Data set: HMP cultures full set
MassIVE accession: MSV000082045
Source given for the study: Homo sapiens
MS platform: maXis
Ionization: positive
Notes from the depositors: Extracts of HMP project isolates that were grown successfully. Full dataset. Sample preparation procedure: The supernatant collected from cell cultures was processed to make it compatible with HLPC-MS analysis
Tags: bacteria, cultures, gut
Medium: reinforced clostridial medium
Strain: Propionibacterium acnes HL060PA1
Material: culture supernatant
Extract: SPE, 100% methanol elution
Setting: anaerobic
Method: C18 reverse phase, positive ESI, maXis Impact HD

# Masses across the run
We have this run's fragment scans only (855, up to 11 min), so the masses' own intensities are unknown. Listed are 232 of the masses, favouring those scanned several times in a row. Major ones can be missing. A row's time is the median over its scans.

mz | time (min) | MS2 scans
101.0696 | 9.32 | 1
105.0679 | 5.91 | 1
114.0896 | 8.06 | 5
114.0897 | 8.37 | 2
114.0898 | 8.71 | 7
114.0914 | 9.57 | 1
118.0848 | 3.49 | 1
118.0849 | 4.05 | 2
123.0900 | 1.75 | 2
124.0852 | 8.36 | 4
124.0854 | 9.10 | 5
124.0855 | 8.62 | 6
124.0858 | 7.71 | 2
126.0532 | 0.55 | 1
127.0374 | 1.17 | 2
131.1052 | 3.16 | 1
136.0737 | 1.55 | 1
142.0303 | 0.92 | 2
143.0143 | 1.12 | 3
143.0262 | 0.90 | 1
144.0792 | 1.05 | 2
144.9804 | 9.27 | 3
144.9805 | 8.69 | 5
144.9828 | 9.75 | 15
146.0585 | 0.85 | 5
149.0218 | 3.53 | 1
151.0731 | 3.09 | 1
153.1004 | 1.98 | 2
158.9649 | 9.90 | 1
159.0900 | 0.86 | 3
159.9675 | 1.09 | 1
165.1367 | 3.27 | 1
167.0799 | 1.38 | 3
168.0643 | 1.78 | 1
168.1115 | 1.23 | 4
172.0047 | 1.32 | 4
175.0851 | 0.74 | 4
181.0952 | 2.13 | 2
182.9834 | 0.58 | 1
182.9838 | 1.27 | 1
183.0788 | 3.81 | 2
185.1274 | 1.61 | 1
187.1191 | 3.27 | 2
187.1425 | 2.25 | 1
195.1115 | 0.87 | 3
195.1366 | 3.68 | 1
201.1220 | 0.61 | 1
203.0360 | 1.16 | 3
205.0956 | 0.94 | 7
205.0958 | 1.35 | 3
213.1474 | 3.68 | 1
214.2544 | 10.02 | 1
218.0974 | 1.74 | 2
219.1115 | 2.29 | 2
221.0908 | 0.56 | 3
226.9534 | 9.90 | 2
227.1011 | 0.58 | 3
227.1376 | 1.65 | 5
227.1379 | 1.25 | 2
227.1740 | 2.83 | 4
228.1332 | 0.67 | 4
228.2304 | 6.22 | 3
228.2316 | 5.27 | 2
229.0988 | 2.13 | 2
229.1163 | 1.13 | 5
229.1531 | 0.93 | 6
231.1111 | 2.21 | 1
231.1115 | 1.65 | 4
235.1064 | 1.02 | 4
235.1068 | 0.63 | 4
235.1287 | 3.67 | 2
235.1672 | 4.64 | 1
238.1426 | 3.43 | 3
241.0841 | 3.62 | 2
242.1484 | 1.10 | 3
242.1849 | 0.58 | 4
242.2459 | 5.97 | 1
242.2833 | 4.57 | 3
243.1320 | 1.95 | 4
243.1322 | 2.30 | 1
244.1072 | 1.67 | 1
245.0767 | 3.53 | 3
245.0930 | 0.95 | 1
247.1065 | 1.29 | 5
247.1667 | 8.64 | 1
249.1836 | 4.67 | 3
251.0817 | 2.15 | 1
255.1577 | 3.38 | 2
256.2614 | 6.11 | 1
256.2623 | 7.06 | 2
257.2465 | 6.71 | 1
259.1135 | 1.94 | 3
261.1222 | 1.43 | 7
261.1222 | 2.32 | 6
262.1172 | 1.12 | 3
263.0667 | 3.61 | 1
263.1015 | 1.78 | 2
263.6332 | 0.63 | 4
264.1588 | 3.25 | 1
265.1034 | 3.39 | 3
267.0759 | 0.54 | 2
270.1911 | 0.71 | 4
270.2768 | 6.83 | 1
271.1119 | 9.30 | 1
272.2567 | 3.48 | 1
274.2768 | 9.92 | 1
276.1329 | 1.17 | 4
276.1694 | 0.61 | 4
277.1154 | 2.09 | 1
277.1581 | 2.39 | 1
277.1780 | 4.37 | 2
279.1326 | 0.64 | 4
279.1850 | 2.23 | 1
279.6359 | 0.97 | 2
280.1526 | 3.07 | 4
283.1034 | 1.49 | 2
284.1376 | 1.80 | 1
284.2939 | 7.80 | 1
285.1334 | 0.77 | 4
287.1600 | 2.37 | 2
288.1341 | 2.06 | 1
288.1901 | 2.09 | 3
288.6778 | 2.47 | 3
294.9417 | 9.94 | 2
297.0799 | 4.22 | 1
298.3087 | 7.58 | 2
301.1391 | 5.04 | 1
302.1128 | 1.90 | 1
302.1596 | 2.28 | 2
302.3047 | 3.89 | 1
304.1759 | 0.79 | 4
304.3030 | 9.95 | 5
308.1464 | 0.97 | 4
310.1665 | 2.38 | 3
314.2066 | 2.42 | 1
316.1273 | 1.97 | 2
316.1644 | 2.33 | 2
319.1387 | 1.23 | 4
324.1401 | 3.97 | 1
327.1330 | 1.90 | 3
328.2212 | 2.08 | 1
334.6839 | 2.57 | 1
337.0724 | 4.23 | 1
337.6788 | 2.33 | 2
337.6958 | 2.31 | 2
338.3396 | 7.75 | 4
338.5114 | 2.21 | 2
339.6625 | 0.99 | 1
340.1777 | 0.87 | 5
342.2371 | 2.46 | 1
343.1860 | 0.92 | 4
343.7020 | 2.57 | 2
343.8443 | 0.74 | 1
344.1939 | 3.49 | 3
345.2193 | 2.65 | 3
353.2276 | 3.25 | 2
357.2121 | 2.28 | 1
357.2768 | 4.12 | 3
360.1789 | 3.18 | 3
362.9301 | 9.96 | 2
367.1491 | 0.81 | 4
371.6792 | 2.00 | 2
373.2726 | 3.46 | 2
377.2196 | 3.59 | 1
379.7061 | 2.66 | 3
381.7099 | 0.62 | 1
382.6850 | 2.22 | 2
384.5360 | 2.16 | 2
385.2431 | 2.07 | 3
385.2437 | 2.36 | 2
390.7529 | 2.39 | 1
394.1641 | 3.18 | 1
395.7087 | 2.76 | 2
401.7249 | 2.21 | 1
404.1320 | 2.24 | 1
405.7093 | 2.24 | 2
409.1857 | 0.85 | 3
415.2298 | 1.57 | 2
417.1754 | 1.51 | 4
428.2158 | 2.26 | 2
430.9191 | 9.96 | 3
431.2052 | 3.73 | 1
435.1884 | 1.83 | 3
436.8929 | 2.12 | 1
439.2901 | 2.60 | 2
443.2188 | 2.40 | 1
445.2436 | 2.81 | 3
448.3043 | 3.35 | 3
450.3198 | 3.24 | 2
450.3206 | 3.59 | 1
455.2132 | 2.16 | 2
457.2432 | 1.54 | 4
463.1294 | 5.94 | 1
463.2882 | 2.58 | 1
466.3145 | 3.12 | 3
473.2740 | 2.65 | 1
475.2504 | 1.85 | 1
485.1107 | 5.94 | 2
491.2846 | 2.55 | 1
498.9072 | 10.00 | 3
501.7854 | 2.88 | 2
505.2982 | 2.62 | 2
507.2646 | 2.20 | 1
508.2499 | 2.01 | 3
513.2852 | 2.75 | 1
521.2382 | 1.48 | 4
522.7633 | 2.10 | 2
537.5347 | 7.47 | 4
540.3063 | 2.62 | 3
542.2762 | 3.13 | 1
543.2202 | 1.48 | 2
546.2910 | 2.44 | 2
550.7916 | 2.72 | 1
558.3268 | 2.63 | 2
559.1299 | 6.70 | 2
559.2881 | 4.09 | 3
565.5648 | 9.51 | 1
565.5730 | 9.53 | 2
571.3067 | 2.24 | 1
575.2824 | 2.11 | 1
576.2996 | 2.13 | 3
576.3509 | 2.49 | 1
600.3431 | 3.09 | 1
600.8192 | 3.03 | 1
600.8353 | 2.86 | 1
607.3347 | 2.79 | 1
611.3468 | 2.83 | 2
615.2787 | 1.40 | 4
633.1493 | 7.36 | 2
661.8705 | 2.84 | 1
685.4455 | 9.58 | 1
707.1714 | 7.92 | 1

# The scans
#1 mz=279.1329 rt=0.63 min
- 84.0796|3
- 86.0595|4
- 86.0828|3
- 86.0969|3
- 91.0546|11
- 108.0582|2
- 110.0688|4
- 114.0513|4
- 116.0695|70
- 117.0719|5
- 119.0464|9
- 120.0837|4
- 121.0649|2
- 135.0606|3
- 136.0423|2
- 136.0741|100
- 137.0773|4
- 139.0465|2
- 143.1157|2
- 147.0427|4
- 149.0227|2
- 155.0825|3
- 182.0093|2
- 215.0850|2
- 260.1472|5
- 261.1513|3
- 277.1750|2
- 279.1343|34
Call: [M+H]+ of C14H18N2O4. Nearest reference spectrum tyrosyl-proline, c1cc(O)ccc1CC(N)C(=O)N1CCCC1C(=O)O; the fit is partial, so an isomer is as likely. Belongs to Organic acids and derivatives / Carboxylic acids and derivatives.
Annotated peaks: 84.0796: C5H10N+; 86.0969: C5H12N+; 91.0546: C7H7+; 116.0695: C5H10NO2+; 121.0649: C8H9O+; 136.0741: C8H10NO+; 147.0427: C9H7O2+; 149.0227: C8H5O3+; 279.1343: C14H19N2O4+ precursor

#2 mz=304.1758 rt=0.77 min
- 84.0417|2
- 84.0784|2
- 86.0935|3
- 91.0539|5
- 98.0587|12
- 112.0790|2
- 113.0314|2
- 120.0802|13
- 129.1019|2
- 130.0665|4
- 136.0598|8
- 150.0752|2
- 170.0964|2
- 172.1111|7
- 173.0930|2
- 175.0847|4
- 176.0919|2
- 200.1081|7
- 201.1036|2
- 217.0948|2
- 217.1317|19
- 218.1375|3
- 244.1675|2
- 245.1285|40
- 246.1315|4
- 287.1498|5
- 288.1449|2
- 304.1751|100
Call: [M+H]+ of C15H21N5O2; probably N=C(N)NCCCC1NC(=O)C(Cc2ccccc2)NC1=O or a near isomer. (p = 0.76). Class: Carboxylic acids and derivatives.
Annotated peaks: 91.0539: C7H7+; 120.0802: C8H10N+; 129.1019: C6H13N2O+; 170.0964: C12H12N+; 172.1111: C12H14N+; 176.0919: C8H10N5+; 245.1285: C14H17N2O2+ (CH5N3 lost); 287.1498: C15H19N4O2+ (NH3 lost); 288.1449: C14H18N5O2+ (CH4 lost); 304.1751: C15H22N5O2+ precursor

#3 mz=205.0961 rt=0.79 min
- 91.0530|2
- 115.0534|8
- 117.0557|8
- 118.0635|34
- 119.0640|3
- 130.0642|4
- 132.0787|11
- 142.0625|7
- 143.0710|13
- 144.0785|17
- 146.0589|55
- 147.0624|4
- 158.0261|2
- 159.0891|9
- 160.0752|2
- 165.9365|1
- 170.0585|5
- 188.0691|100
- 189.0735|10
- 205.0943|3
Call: [M+H]+, C11H12N2O2, NC(Cc1c[nH]c2ccccc12)C(=O)O, Tryptophan [level 2]. (Organoheterocyclic compounds / Indoles and derivatives).
Annotated peaks: 91.0530: C7H7+; 115.0534: C9H7+ (C2H6N2O2 lost); 130.0642: C9H8N+ indolylmethyl (quinolinium); 146.0589: C9H8NO+ (C2H5NO lost); 160.0752: C10H10NO+ (CH3NO lost); 170.0585: C11H8NO+ (H2O + NH3 lost); 188.0691: C11H10NO2+ (NH3 lost); 205.0943: C11H13N2O2+ precursor

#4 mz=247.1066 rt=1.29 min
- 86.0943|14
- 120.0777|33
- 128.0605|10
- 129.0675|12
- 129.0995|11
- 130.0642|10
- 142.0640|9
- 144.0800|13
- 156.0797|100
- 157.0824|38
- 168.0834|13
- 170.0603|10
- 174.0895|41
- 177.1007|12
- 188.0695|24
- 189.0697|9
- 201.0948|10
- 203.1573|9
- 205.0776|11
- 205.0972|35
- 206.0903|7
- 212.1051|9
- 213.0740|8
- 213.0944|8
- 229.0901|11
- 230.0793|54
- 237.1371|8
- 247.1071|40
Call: Likely formula C13H14N2O3 ([M+H]+, ion C13H15N2O3+). (p = 0.89).
Annotated peaks: 128.0605: C10H8+•; 130.0642: C9H8N+; 142.0640: C10H8N+; 144.0800: C10H10N+; 156.0797: C11H10N+ (C2H5NO3 lost); 170.0603: C11H8NO+ (C2H7NO2 lost); 174.0895: C11H12NO+ (C2H3NO2 lost); 177.1007: C10H13N2O+ (C3H2O2 lost); 188.0695: C11H10NO2+ (C2H5NO lost); 205.0972: C11H13N2O2+ (C2H2O lost); 230.0793: C13H12NO3+ (NH3 lost); 247.1071: C13H15N2O3+ precursor
Possible structures for C13H14N2O3 [M+H]+ (probability): O=C(O)C1Cc2c([nH]c3ccccc23)C(CO)N1: 0.50; O=C(O)C1Cc2c([nH]c3ccccc23)CN1CO: 0.04; N-Acetyltryptophan, CC(=O)NC(Cc1c[nH]c2ccccc12)C(=O)O: 0.03; something else: 0.43

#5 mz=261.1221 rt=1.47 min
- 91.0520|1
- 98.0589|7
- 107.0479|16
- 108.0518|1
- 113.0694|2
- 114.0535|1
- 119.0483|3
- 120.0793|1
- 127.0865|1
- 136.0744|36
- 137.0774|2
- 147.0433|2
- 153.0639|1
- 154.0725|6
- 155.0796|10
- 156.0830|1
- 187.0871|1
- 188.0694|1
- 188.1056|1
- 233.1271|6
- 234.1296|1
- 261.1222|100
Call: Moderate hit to cyclo(tyrosyl-prolyl), O=C1C(Cc2ccc(O)cc2)N=C(O)C2CCCN12; C14H16N2O3 as [M+H]+. The formula is firmer than the structure. (Organic acids and derivatives / Carboxylic acids and derivatives).
Annotated peaks: 98.0589: C5H8NO+; 107.0479: C7H7O+; 113.0694: C5H9N2O+; 114.0535: C5H8NO2+; 119.0483: C8H7O+; 127.0865: C6H11N2O+; 136.0744: C8H10NO+; 147.0433: C9H7O2+; 154.0725: C7H10N2O2+•; 188.1056: C12H14NO+ (C2H3NO2 lost); 233.1271: C13H17N2O2+ (CO lost); 261.1222: C14H17N2O3+ precursor

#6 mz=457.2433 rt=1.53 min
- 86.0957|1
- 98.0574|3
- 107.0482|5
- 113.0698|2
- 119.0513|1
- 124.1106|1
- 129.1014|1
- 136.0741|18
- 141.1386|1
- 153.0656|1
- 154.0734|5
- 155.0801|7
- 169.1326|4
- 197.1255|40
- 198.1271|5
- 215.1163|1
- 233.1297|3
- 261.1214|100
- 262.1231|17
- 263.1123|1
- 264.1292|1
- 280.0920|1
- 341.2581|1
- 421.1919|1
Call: [M+H]+ of C24H32N4O5; a weak lead is Mabetailiamide, CC(C)C1NC(=O)C2CCCN2C(=O)C(Cc2ccc(O)cc2)NC(=O)C2CCCN2C1=O or something close to it. (p = 0.60). Class: Carboxylic acids and derivatives.
Annotated peaks: 107.0482: C7H7O+; 155.0801: C7H11N2O2+; 261.1214: C14H17N2O3+

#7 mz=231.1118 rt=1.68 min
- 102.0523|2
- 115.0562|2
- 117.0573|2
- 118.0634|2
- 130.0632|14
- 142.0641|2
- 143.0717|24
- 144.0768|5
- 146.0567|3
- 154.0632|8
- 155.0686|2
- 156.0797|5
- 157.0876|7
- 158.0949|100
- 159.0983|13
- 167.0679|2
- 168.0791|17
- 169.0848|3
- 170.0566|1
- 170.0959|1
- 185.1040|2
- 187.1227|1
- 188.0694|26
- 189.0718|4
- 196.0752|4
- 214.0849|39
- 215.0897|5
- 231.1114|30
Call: C13H14N2O2, seen as [M+H]+. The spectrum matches Tetrahydroharman-3-carboxylic acid, CC1NC(C(=O)O)Cc2c1[nH]c1ccccc21 (MSI level 2). (Harmala alkaloids).
Annotated peaks: 142.0641: C10H8N+ (C3H7NO2 lost); 143.0717: C10H9N+•; 156.0797: C11H10N+ (C2H5NO2 lost); 158.0949: C11H12N+ (C2H3NO2 lost); 168.0791: C12H10N+ (CH5NO2 lost); 170.0959: C12H12N+ (CH3NO2 lost); 187.1227: C12H15N2+ (CO2 lost); 188.0694: C11H10NO2+ (C2H5N lost); 196.0752: C13H10NO+ (H2O + NH3 lost); 214.0849: C13H12NO2+ (NH3 lost); 231.1114: C13H15N2O2+ precursor

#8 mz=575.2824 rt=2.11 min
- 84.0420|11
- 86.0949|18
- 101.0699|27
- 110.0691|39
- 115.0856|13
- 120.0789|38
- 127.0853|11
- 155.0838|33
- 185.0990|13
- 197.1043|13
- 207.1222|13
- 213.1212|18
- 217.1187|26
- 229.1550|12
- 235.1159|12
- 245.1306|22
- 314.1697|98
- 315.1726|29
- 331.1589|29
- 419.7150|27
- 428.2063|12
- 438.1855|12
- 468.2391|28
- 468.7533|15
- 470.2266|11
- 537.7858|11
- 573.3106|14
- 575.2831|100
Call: [M+H]+ of C27H38N6O8; a weak lead is NC(=O)CCC(NC(=O)C1CCCN1C(=O)C1CCCN1C(=O)C(N)Cc1ccccc1)C(=O)NC(CO)C(=O)O or something close to it. (p = 0.70). Class: Polypeptides. This scan alone may not settle the call.
Annotated peaks: 101.0699: C4H9N2O+; 115.0856: C5H11N2O+; 127.0853: C6H11N2O+; 197.1043: C10H15NO3+•; 229.1550: C11H21N2O3+; 245.1306: C19H17+; 314.1697: C14H24N3O5+; 331.1589: C13H23N4O6+; 438.1855: C20H28N3O8+; 575.2831: C27H39N6O8+ precursor

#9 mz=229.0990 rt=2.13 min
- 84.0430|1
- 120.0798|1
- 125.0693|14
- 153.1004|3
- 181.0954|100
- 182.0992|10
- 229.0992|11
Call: [M+H]+ of C10H16N2O2S; a weak lead is cyclo(methionylpropyl), CSCCC1NC(=O)C2CCCN2C1=O or something close to it. (p = 0.60).
Annotated peaks: 125.0693: C6H9N2O+; 181.0954: C9H13N2O2+ (CH4S lost); 229.0992: C10H17N2O2S+ precursor

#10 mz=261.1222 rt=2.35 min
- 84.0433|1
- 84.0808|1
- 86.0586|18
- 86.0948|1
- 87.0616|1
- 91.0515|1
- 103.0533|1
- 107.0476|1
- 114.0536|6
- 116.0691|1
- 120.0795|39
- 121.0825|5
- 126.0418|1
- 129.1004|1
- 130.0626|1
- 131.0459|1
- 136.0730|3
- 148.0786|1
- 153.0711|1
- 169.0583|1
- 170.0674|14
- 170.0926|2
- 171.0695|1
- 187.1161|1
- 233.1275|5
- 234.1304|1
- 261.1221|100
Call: C14H16N2O3, [M+H]+: cyclo(Phe-4-Hyp) or an isomer (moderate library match). O=C1NC(Cc2ccccc2)C(=O)N2CC(O)CC12 Alternative with the same formula: cyclo(-L-Phe-D-6-Hyp) (O=C1C(Cc2ccccc2)NC(=O)C2(O)CCCN12). (Carboxylic acids and derivatives).
Annotated peaks: 103.0533: C8H7+; 114.0536: C5H8NO2+; 120.0795: C8H10N+; 131.0459: C4H7N2O3+; 170.0674: C7H10N2O3+•; 233.1275: C13H17N2O2+ (CO lost); 261.1221: C14H17N2O3+ precursor

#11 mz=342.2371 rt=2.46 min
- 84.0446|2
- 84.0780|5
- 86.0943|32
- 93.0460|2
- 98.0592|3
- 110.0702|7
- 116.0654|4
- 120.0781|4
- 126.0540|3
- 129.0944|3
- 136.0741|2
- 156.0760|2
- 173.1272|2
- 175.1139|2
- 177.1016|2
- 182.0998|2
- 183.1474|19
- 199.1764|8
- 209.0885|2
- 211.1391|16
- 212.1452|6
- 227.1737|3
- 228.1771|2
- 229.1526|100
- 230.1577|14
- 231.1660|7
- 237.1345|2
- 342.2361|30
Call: [M+H]+ of C17H31N3O4; a weak lead is diprotin A, CCC(C)C(N)C(=O)N1CCCC1C(=O)NC(C(=O)O)C(C)CC or something close to it. This scan alone may not settle the call. (p = 0.57).
Annotated peaks: 110.0702: C5H8N3+; 183.1474: C10H19N2O+; 229.1526: C11H21N2O3+; 342.2361: C17H32N3O4+ precursor
Possible structures for C17H31N3O4 [M+H]+ (probability): diprotin A, CCC(C)C(N)C(=O)N1CCCC1C(=O)NC(C(=O)O)C(C)CC: 0.14; something else: 0.86

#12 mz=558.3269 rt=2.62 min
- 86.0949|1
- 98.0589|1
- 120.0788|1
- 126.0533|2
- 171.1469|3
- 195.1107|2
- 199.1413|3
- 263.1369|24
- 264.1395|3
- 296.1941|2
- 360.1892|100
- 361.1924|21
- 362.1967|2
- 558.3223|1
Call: [M+H]+ of C29H43N5O6; probably CC(C)C(N)C(=O)NC(C(=O)N1CCCC1C(=O)N1CCCC1C(=O)NC(Cc1ccccc1)C(=O)O)C(C)C or a near isomer. (p = 0.78) Class: Polypeptides.

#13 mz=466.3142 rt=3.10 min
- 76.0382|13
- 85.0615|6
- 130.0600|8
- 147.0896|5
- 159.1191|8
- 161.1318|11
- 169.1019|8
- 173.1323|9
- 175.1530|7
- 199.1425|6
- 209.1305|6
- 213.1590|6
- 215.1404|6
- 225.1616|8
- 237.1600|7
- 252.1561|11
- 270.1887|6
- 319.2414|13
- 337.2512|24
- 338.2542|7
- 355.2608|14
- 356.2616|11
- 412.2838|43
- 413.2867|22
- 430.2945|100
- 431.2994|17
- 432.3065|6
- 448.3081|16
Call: Formula C26H43NO6, ion [M+H]+. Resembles glycohyocholic acid (OC1CCC2(C)C(C1)C(O)C(O)C1C3CCC(C(C)CCC(=O)NCC(=O)O)C3(C)CCC12) but not peak for peak; possibly an isomer. Could also be glycocholic acid (CC(CCC(=O)NCC(=O)O)C1CCC2C3C(O)CC4CC(O)CCC4(C)C3CC(O)C12C). (Lipids and lipid-like molecules / Steroids and steroid derivatives).
Annotated peaks: 76.0382: C2H6NO2+; 319.2414: C24H31+; 337.2512: C24H33O+; 355.2608: C24H35O2+; 412.2838: C26H38NO3+ (3 H2O lost); 413.2867: C23H41O6+ (C3H3N lost); 430.2945: C26H40NO4+ (2 H2O lost)

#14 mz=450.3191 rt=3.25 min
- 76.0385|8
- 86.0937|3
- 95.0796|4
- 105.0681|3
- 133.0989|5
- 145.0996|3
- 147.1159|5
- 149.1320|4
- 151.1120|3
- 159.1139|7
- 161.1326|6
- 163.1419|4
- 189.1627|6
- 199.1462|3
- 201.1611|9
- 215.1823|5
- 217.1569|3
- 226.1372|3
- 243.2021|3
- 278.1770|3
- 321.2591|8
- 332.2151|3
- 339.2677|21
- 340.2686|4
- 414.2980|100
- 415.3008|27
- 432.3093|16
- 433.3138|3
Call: [M+H]+ of C26H43NO5. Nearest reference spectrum Glycoursodeoxycholic acid, CC(CCC(=O)NCC(=O)O)C1CCC2C3C(O)CC4CC(O)CCC4(C)C3CCC12C; the fit is partial, so an isomer is as likely. Could also be Glycohyodeoxycholic acid (CC(CCC(=O)NCC(=O)O)C1CCC2C3CC(O)C4CC(O)CCC4(C)C3CCC12C). Class: Lipids and lipid-like molecules / Steroids and steroid derivatives.
Annotated peaks: 147.1159: C11H15+; 161.1326: C12H17+; 189.1627: C14H21+; 199.1462: C15H19+; 217.1569: C15H21O+; 321.2591: C24H33+; 339.2677: C24H35O+; 414.2980: C26H40NO3+ (2 H2O lost); 432.3093: C26H42NO4+ (H2O lost)

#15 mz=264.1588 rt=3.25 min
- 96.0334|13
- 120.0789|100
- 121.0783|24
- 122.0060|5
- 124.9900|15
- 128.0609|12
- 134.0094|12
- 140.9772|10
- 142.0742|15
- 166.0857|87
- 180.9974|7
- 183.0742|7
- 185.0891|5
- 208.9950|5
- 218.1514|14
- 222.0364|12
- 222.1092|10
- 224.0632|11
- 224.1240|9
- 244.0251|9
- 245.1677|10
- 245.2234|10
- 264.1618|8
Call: [M+H]+ of C15H21NO3; a weak lead is Phe-C6:0, CCCCCC(=O)NC(Cc1ccccc1)C(=O)O or something close to it. (p = 0.51).
Annotated peaks: 128.0609: C10H8+•; 166.0857: C9H12NO2+ (C6H10O lost); 264.1618: C15H22NO3+ precursor
Possible structures for C15H21NO3 [M+H]+ (probability): Phe-C6:0, CCCCCC(=O)NC(Cc1ccccc1)C(=O)O: 0.48; 2-(4-methylpentanoylamino)-3-phenylpropanoic acid, CC(C)CCC(=O)NC(Cc1ccccc1)C(=O)O: 0.33; something else: 0.19

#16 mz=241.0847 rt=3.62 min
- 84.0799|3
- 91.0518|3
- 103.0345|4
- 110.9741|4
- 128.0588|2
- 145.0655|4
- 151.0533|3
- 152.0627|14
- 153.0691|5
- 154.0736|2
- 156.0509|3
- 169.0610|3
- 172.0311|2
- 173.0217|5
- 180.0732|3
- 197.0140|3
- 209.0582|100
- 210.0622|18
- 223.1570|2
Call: Likely Methyl 2-benzoylbenzoate, COC(=O)c1ccccc1C(=O)c1ccccc1 (C15H12O3, [M+H]+). (p = 0.75). Class: Benzene and substituted derivatives.
Annotated peaks: 145.0655: C10H9O+ (C5H4O2 lost); 152.0627: C12H8+•; 209.0582: C14H9O2+ (CH4O lost)
Possible structures for C15H12O3 [M+H]+ (probability): Methyl 2-benzoylbenzoate, COC(=O)c1ccccc1C(=O)c1ccccc1: 0.75; something else: 0.25

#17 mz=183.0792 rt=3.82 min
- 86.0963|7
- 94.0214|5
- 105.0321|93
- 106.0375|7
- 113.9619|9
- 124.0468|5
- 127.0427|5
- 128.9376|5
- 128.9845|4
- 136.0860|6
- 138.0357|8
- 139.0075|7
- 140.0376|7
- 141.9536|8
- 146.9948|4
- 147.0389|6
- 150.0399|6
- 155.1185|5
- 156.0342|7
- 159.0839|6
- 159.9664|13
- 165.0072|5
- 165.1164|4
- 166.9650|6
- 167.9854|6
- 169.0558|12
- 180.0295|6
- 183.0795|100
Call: Likely Benzophenone, O=C(c1ccccc1)c1ccccc1 (C13H10O, [M+H]+). (p = 0.83). Class: Benzene and substituted derivatives. This scan alone may not settle the call.
Annotated peaks: 105.0321: C7H5O+ benzoyl; 183.0795: C13H11O+ precursor
Possible structures for C13H10O [M+H]+ (probability): Benzophenone, O=C(c1ccccc1)c1ccccc1: 0.83; something else: 0.17

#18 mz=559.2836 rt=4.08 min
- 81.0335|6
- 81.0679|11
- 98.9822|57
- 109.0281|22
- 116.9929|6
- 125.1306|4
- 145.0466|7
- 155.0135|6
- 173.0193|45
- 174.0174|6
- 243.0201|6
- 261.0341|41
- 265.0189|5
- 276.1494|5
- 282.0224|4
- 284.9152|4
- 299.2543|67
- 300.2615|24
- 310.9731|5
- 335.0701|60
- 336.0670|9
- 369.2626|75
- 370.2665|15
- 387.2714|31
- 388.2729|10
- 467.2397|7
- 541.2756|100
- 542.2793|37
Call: Probably LPI 15:0, C24H47O12P, as [M+H]+. (p = 0.75).
Annotated peaks: 81.0335: C5H5O+; 109.0281: C6H5O2+; 173.0193: C3H10O6P+; 243.0201: C13H8O3P+; 369.2626: C21H37O5+; 387.2714: C21H39O6+; 467.2397: C21H40O9P+ (C3H8O3 lost); 541.2756: C24H46O11P+ (H2O lost)

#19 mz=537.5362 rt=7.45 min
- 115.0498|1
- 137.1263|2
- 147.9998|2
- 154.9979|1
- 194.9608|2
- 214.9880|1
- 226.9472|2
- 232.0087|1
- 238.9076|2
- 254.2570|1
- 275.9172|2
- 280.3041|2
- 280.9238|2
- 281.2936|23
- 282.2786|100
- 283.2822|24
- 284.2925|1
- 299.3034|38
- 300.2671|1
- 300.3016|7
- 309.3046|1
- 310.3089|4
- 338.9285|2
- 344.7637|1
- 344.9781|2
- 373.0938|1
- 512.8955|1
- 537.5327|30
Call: [M+H]+ of C34H68N2O2; a weak lead is N-[2-(hexadecanoylamino)ethyl]hexadecanamide, CCCCCCCCCCCCCCCC(=O)NCCNC(=O)CCCCCCCCCCCCCCC or something close to it. (p = 0.67). Class: Fatty Acyls.
Annotated peaks: 281.2936: C18H37N2+; 282.2786: C18H36NO+; 299.3034: C18H39N2O+; 537.5327: C34H69N2O2+ precursor

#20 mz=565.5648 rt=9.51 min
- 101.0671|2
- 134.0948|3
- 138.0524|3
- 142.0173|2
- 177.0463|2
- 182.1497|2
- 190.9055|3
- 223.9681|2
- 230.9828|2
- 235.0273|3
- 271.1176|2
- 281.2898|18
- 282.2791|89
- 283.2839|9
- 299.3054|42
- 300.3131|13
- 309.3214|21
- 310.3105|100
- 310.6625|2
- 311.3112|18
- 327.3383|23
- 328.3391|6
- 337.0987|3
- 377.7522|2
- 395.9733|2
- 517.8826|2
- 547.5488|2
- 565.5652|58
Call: [M+H]+ of C36H72N2O2; probably N-[2-(hexadecanoylamino)ethyl]octadecanamide, CCCCCCCCCCCCCCCCCC(=O)NCCNC(=O)CCCCCCCCCCCCCCC or a near isomer. (p = 0.72).
Annotated peaks: 282.2791: C18H36NO+; 299.3054: C18H39N2O+; 310.3105: C20H40NO+; 327.3383: C20H43N2O+; 565.5652: C36H73N2O2+ precursor

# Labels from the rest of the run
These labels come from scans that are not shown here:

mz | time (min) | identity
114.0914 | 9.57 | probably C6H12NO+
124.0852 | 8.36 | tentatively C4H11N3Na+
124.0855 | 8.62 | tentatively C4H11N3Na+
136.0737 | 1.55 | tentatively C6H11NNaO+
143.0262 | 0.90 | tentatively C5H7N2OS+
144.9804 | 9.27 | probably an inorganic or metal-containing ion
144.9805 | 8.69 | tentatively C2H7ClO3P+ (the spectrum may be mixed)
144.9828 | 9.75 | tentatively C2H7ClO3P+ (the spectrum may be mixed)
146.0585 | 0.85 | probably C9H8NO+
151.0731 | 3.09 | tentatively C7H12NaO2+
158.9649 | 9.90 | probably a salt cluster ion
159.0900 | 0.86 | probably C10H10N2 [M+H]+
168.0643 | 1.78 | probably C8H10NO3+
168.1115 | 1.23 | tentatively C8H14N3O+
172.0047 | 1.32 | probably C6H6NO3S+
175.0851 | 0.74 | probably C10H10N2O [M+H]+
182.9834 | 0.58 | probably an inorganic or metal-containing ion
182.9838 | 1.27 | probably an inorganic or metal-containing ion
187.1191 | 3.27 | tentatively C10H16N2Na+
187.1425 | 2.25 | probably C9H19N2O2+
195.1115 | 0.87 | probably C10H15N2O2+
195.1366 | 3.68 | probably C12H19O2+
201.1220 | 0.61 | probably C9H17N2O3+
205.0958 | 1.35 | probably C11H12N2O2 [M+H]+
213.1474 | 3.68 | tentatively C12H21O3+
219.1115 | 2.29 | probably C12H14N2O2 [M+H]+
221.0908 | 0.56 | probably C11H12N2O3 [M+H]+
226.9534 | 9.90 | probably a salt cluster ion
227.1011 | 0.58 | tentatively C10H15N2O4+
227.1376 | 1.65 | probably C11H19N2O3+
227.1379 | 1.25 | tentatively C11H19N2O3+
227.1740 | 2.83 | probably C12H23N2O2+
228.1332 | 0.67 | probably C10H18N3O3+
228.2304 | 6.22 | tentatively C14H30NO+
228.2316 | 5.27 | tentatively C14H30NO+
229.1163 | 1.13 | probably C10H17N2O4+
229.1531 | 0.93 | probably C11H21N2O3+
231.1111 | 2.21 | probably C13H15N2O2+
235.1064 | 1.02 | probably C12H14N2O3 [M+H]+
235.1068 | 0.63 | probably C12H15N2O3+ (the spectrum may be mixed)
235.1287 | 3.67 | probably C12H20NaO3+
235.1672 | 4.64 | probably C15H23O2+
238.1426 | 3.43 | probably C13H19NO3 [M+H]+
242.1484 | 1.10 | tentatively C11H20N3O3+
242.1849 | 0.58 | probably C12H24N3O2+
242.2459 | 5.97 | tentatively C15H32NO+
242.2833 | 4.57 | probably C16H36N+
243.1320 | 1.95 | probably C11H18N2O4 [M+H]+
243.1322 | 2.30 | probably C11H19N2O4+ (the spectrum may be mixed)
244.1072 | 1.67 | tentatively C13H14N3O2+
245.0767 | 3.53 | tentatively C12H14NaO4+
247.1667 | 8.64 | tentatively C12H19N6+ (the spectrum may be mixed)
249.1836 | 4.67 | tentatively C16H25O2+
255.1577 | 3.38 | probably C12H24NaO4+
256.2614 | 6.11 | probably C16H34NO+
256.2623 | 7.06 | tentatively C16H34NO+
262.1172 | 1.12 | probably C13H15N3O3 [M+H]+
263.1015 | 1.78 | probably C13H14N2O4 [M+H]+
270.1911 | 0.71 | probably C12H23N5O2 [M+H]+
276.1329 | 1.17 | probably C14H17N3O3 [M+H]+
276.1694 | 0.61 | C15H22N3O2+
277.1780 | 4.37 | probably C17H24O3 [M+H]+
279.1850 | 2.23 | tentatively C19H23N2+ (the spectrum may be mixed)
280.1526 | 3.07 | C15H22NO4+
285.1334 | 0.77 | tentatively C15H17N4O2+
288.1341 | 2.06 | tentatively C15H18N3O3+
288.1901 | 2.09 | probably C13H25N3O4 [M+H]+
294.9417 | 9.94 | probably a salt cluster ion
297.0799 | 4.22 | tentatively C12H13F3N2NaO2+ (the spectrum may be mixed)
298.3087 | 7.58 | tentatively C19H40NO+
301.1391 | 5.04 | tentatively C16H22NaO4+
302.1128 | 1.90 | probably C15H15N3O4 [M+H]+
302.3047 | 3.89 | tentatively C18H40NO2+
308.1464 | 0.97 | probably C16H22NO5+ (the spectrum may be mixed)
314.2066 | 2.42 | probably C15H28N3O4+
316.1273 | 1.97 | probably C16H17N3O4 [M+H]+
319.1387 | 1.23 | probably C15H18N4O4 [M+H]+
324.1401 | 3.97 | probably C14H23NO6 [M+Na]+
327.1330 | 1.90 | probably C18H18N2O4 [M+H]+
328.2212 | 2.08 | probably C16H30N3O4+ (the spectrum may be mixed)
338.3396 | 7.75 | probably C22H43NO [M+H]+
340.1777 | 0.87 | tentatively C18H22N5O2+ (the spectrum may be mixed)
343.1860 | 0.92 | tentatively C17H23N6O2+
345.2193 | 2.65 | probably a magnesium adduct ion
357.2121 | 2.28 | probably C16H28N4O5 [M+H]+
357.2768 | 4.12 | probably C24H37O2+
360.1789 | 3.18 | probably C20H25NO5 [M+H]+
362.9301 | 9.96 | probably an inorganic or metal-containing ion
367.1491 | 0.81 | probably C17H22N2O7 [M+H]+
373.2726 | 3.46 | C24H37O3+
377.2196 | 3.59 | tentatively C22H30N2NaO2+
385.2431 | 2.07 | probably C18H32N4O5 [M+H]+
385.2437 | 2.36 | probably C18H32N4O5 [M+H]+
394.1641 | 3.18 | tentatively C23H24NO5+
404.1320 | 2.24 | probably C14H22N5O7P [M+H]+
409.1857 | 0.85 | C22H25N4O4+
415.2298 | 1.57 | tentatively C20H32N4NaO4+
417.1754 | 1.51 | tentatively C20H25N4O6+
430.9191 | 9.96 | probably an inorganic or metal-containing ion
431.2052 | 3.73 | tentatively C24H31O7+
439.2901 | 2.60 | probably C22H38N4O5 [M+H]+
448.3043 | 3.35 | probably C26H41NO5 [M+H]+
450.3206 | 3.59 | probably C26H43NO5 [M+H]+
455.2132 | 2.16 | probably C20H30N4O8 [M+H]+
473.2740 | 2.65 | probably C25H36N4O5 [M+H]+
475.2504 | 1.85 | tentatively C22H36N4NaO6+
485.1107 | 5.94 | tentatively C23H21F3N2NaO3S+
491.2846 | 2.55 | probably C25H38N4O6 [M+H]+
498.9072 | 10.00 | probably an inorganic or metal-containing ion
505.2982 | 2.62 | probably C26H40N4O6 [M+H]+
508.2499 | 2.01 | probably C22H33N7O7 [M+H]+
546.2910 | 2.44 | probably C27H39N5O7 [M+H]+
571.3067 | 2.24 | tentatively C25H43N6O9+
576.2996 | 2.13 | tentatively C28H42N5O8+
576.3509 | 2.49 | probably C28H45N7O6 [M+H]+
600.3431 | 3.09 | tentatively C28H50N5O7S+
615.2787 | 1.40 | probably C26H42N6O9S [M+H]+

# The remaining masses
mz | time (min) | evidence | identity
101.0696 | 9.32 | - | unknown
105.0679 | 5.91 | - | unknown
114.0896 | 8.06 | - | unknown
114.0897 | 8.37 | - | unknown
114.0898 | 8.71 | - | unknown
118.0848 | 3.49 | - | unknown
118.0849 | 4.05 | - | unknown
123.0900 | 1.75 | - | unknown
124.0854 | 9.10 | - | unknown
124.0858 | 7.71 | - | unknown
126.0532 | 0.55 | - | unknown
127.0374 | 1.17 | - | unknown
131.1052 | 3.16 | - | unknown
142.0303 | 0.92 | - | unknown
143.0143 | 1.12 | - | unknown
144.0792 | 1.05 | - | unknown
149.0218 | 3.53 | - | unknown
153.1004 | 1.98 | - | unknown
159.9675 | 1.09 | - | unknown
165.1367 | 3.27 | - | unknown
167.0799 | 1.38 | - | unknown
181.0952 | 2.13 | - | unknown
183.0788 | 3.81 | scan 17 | likely Benzophenone, C13H10O [M+H]+, usually a lab contaminant
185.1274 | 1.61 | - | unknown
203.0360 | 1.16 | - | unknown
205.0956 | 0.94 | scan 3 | putatively Tryptophan, C11H12N2O2 [M+H]+
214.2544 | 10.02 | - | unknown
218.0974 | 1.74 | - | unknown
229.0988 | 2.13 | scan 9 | tentatively cyclo(methionylpropyl) or an isomer, C10H16N2O2S [M+H]+
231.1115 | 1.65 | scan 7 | putatively Tetrahydroharman-3-carboxylic acid, C13H14N2O2 [M+H]+
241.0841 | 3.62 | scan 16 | likely Methyl 2-benzoylbenzoate, C15H12O3 [M+H]+, usually a lab contaminant
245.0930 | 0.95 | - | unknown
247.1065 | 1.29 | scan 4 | probably C13H14N2O3 [M+H]+
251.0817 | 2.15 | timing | probably [M+Na]+ of the molecule that gives 229.0988 (tentatively cyclo(methionylpropyl) or an isomer)
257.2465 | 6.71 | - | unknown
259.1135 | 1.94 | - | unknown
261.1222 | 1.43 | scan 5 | tentatively cyclo(tyrosyl-prolyl) or an isomer, C14H16N2O3 [M+H]+
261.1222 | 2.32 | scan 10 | tentatively cyclo(Phe-4-Hyp) or an isomer, C14H16N2O3 [M+H]+
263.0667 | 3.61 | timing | probably [M+Na]+ of the molecule that gives 241.0841 (likely Methyl 2-benzoylbenzoate), usually a lab contaminant
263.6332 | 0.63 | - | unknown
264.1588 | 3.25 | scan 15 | tentatively Phe-C6:0 or an isomer, C15H21NO3 [M+H]+
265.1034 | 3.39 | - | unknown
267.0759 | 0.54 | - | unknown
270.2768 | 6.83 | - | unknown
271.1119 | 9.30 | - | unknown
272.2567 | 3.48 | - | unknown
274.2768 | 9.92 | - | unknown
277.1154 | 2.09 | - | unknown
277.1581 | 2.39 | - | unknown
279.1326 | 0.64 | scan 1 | tentatively tyrosyl-proline or an isomer, C14H18N2O4 [M+H]+
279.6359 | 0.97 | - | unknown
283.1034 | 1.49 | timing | probably [M+Na]+ of the molecule that gives 261.1222 (tentatively cyclo(tyrosyl-prolyl) or an isomer)
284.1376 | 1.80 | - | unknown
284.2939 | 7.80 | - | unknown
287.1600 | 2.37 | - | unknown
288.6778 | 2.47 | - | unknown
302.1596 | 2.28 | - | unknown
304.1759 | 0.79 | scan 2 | likely N=C(N)NCCCC1NC(=O)C(Cc2ccccc2)NC1=O or an isomer, C15H21N5O2 [M+H]+
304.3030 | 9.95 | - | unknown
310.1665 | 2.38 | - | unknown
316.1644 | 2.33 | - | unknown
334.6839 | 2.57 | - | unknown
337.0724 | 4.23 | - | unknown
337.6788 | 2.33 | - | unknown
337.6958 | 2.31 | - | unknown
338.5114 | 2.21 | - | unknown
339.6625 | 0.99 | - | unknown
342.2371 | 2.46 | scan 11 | tentatively diprotin A or an isomer, C17H31N3O4 [M+H]+
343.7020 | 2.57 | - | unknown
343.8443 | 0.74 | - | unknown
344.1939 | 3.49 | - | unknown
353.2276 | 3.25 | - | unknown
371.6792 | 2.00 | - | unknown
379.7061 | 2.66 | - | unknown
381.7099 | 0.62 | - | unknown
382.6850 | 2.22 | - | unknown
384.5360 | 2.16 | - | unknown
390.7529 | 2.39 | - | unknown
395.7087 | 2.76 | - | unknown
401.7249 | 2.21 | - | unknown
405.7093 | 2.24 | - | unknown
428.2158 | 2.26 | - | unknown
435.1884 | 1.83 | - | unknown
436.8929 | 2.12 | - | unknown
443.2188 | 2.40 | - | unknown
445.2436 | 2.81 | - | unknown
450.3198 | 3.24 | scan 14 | tentatively Glycoursodeoxycholic acid or an isomer, C26H43NO5 [M+H]+
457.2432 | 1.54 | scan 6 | tentatively Mabetailiamide or an isomer, C24H32N4O5 [M+H]+
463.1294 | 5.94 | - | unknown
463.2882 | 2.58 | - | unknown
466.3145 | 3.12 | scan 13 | tentatively glycohyocholic acid or an isomer, C26H43NO6 [M+H]+
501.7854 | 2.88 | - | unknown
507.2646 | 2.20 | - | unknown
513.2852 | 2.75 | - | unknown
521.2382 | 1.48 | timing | probably [2M+H]+ of the molecule that gives 261.1222 (tentatively cyclo(tyrosyl-prolyl) or an isomer)
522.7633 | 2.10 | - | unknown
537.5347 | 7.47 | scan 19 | tentatively N-[2-(hexadecanoylamino)ethyl]hexadecanamide or an isomer, C34H68N2O2 [M+H]+, usually a lab contaminant
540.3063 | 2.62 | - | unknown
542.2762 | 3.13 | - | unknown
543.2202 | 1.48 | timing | probably [2M+Na]+ of the molecule that gives 261.1222 (tentatively cyclo(tyrosyl-prolyl) or an isomer)
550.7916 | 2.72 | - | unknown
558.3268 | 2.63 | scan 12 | likely CC(C)C(N)C(=O)NC(C(=O)N1CCCC1C(=O)N1CCCC1C(=O)NC(Cc1ccccc1)C(=O)O)C(C)C or an isomer, C29H43N5O6 [M+H]+
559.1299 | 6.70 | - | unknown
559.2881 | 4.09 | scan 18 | likely LPI 15:0, C24H47O12P [M+H]+
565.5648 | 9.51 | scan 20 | likely N-[2-(hexadecanoylamino)ethyl]octadecanamide or an isomer, C36H72N2O2 [M+H]+, usually a lab contaminant
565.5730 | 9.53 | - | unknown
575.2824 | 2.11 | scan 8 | tentatively NC(=O)CCC(NC(=O)C1CCCN1C(=O)C1CCCN1C(=O)C(N)Cc1ccccc1)C(=O)NC(CO)C(=O)O or an isomer, C27H38N6O8 [M+H]+
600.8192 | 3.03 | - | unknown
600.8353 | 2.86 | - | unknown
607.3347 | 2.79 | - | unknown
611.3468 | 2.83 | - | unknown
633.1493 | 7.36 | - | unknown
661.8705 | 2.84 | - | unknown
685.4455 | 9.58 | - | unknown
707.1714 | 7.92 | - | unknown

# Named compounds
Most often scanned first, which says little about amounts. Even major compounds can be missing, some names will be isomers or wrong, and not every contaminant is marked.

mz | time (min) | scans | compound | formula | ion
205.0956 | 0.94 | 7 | putatively Tryptophan | C11H12N2O2 | [M+H]+
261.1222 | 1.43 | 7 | tentatively cyclo(tyrosyl-prolyl) or an isomer | C14H16N2O3 | [M+H]+
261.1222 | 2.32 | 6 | tentatively cyclo(Phe-4-Hyp) or an isomer | C14H16N2O3 | [M+H]+
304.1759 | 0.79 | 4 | likely N=C(N)NCCCC1NC(=O)C(Cc2ccccc2)NC1=O or an isomer | C15H21N5O2 | [M+H]+
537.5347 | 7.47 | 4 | tentatively N-[2-(hexadecanoylamino)ethyl]hexadecanamide or an isomer, usually a lab contaminant | C34H68N2O2 | [M+H]+
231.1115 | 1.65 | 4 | putatively Tetrahydroharman-3-carboxylic acid | C13H14N2O2 | [M+H]+
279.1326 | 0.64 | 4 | tentatively tyrosyl-proline or an isomer | C14H18N2O4 | [M+H]+
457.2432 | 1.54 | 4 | tentatively Mabetailiamide or an isomer | C24H32N4O5 | [M+H]+
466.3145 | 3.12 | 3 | tentatively glycohyocholic acid or an isomer | C26H43NO6 | [M+H]+
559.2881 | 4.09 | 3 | likely LPI 15:0 | C24H47O12P | [M+H]+
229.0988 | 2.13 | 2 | tentatively cyclo(methionylpropyl) or an isomer | C10H16N2O2S | [M+H]+
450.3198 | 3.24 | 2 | tentatively Glycoursodeoxycholic acid or an isomer | C26H43NO5 | [M+H]+
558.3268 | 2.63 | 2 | likely CC(C)C(N)C(=O)NC(C(=O)N1CCCC1C(=O)N1CCCC1C(=O)NC(Cc1ccccc1)C(=O)O)C(C)C or an isomer | C29H43N5O6 | [M+H]+
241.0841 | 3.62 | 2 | likely Methyl 2-benzoylbenzoate, usually a lab contaminant | C15H12O3 | [M+H]+
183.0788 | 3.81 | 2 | likely Benzophenone, usually a lab contaminant | C13H10O | [M+H]+
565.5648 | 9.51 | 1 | likely N-[2-(hexadecanoylamino)ethyl]octadecanamide or an isomer, usually a lab contaminant | C36H72N2O2 | [M+H]+
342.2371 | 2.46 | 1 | tentatively diprotin A or an isomer | C17H31N3O4 | [M+H]+
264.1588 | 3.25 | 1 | tentatively Phe-C6:0 or an isomer | C15H21NO3 | [M+H]+
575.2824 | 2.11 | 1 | tentatively NC(=O)CCC(NC(=O)C1CCCN1C(=O)C1CCCN1C(=O)C(N)Cc1ccccc1)C(=O)NC(CO)C(=O)O or an isomer | C27H38N6O8 | [M+H]+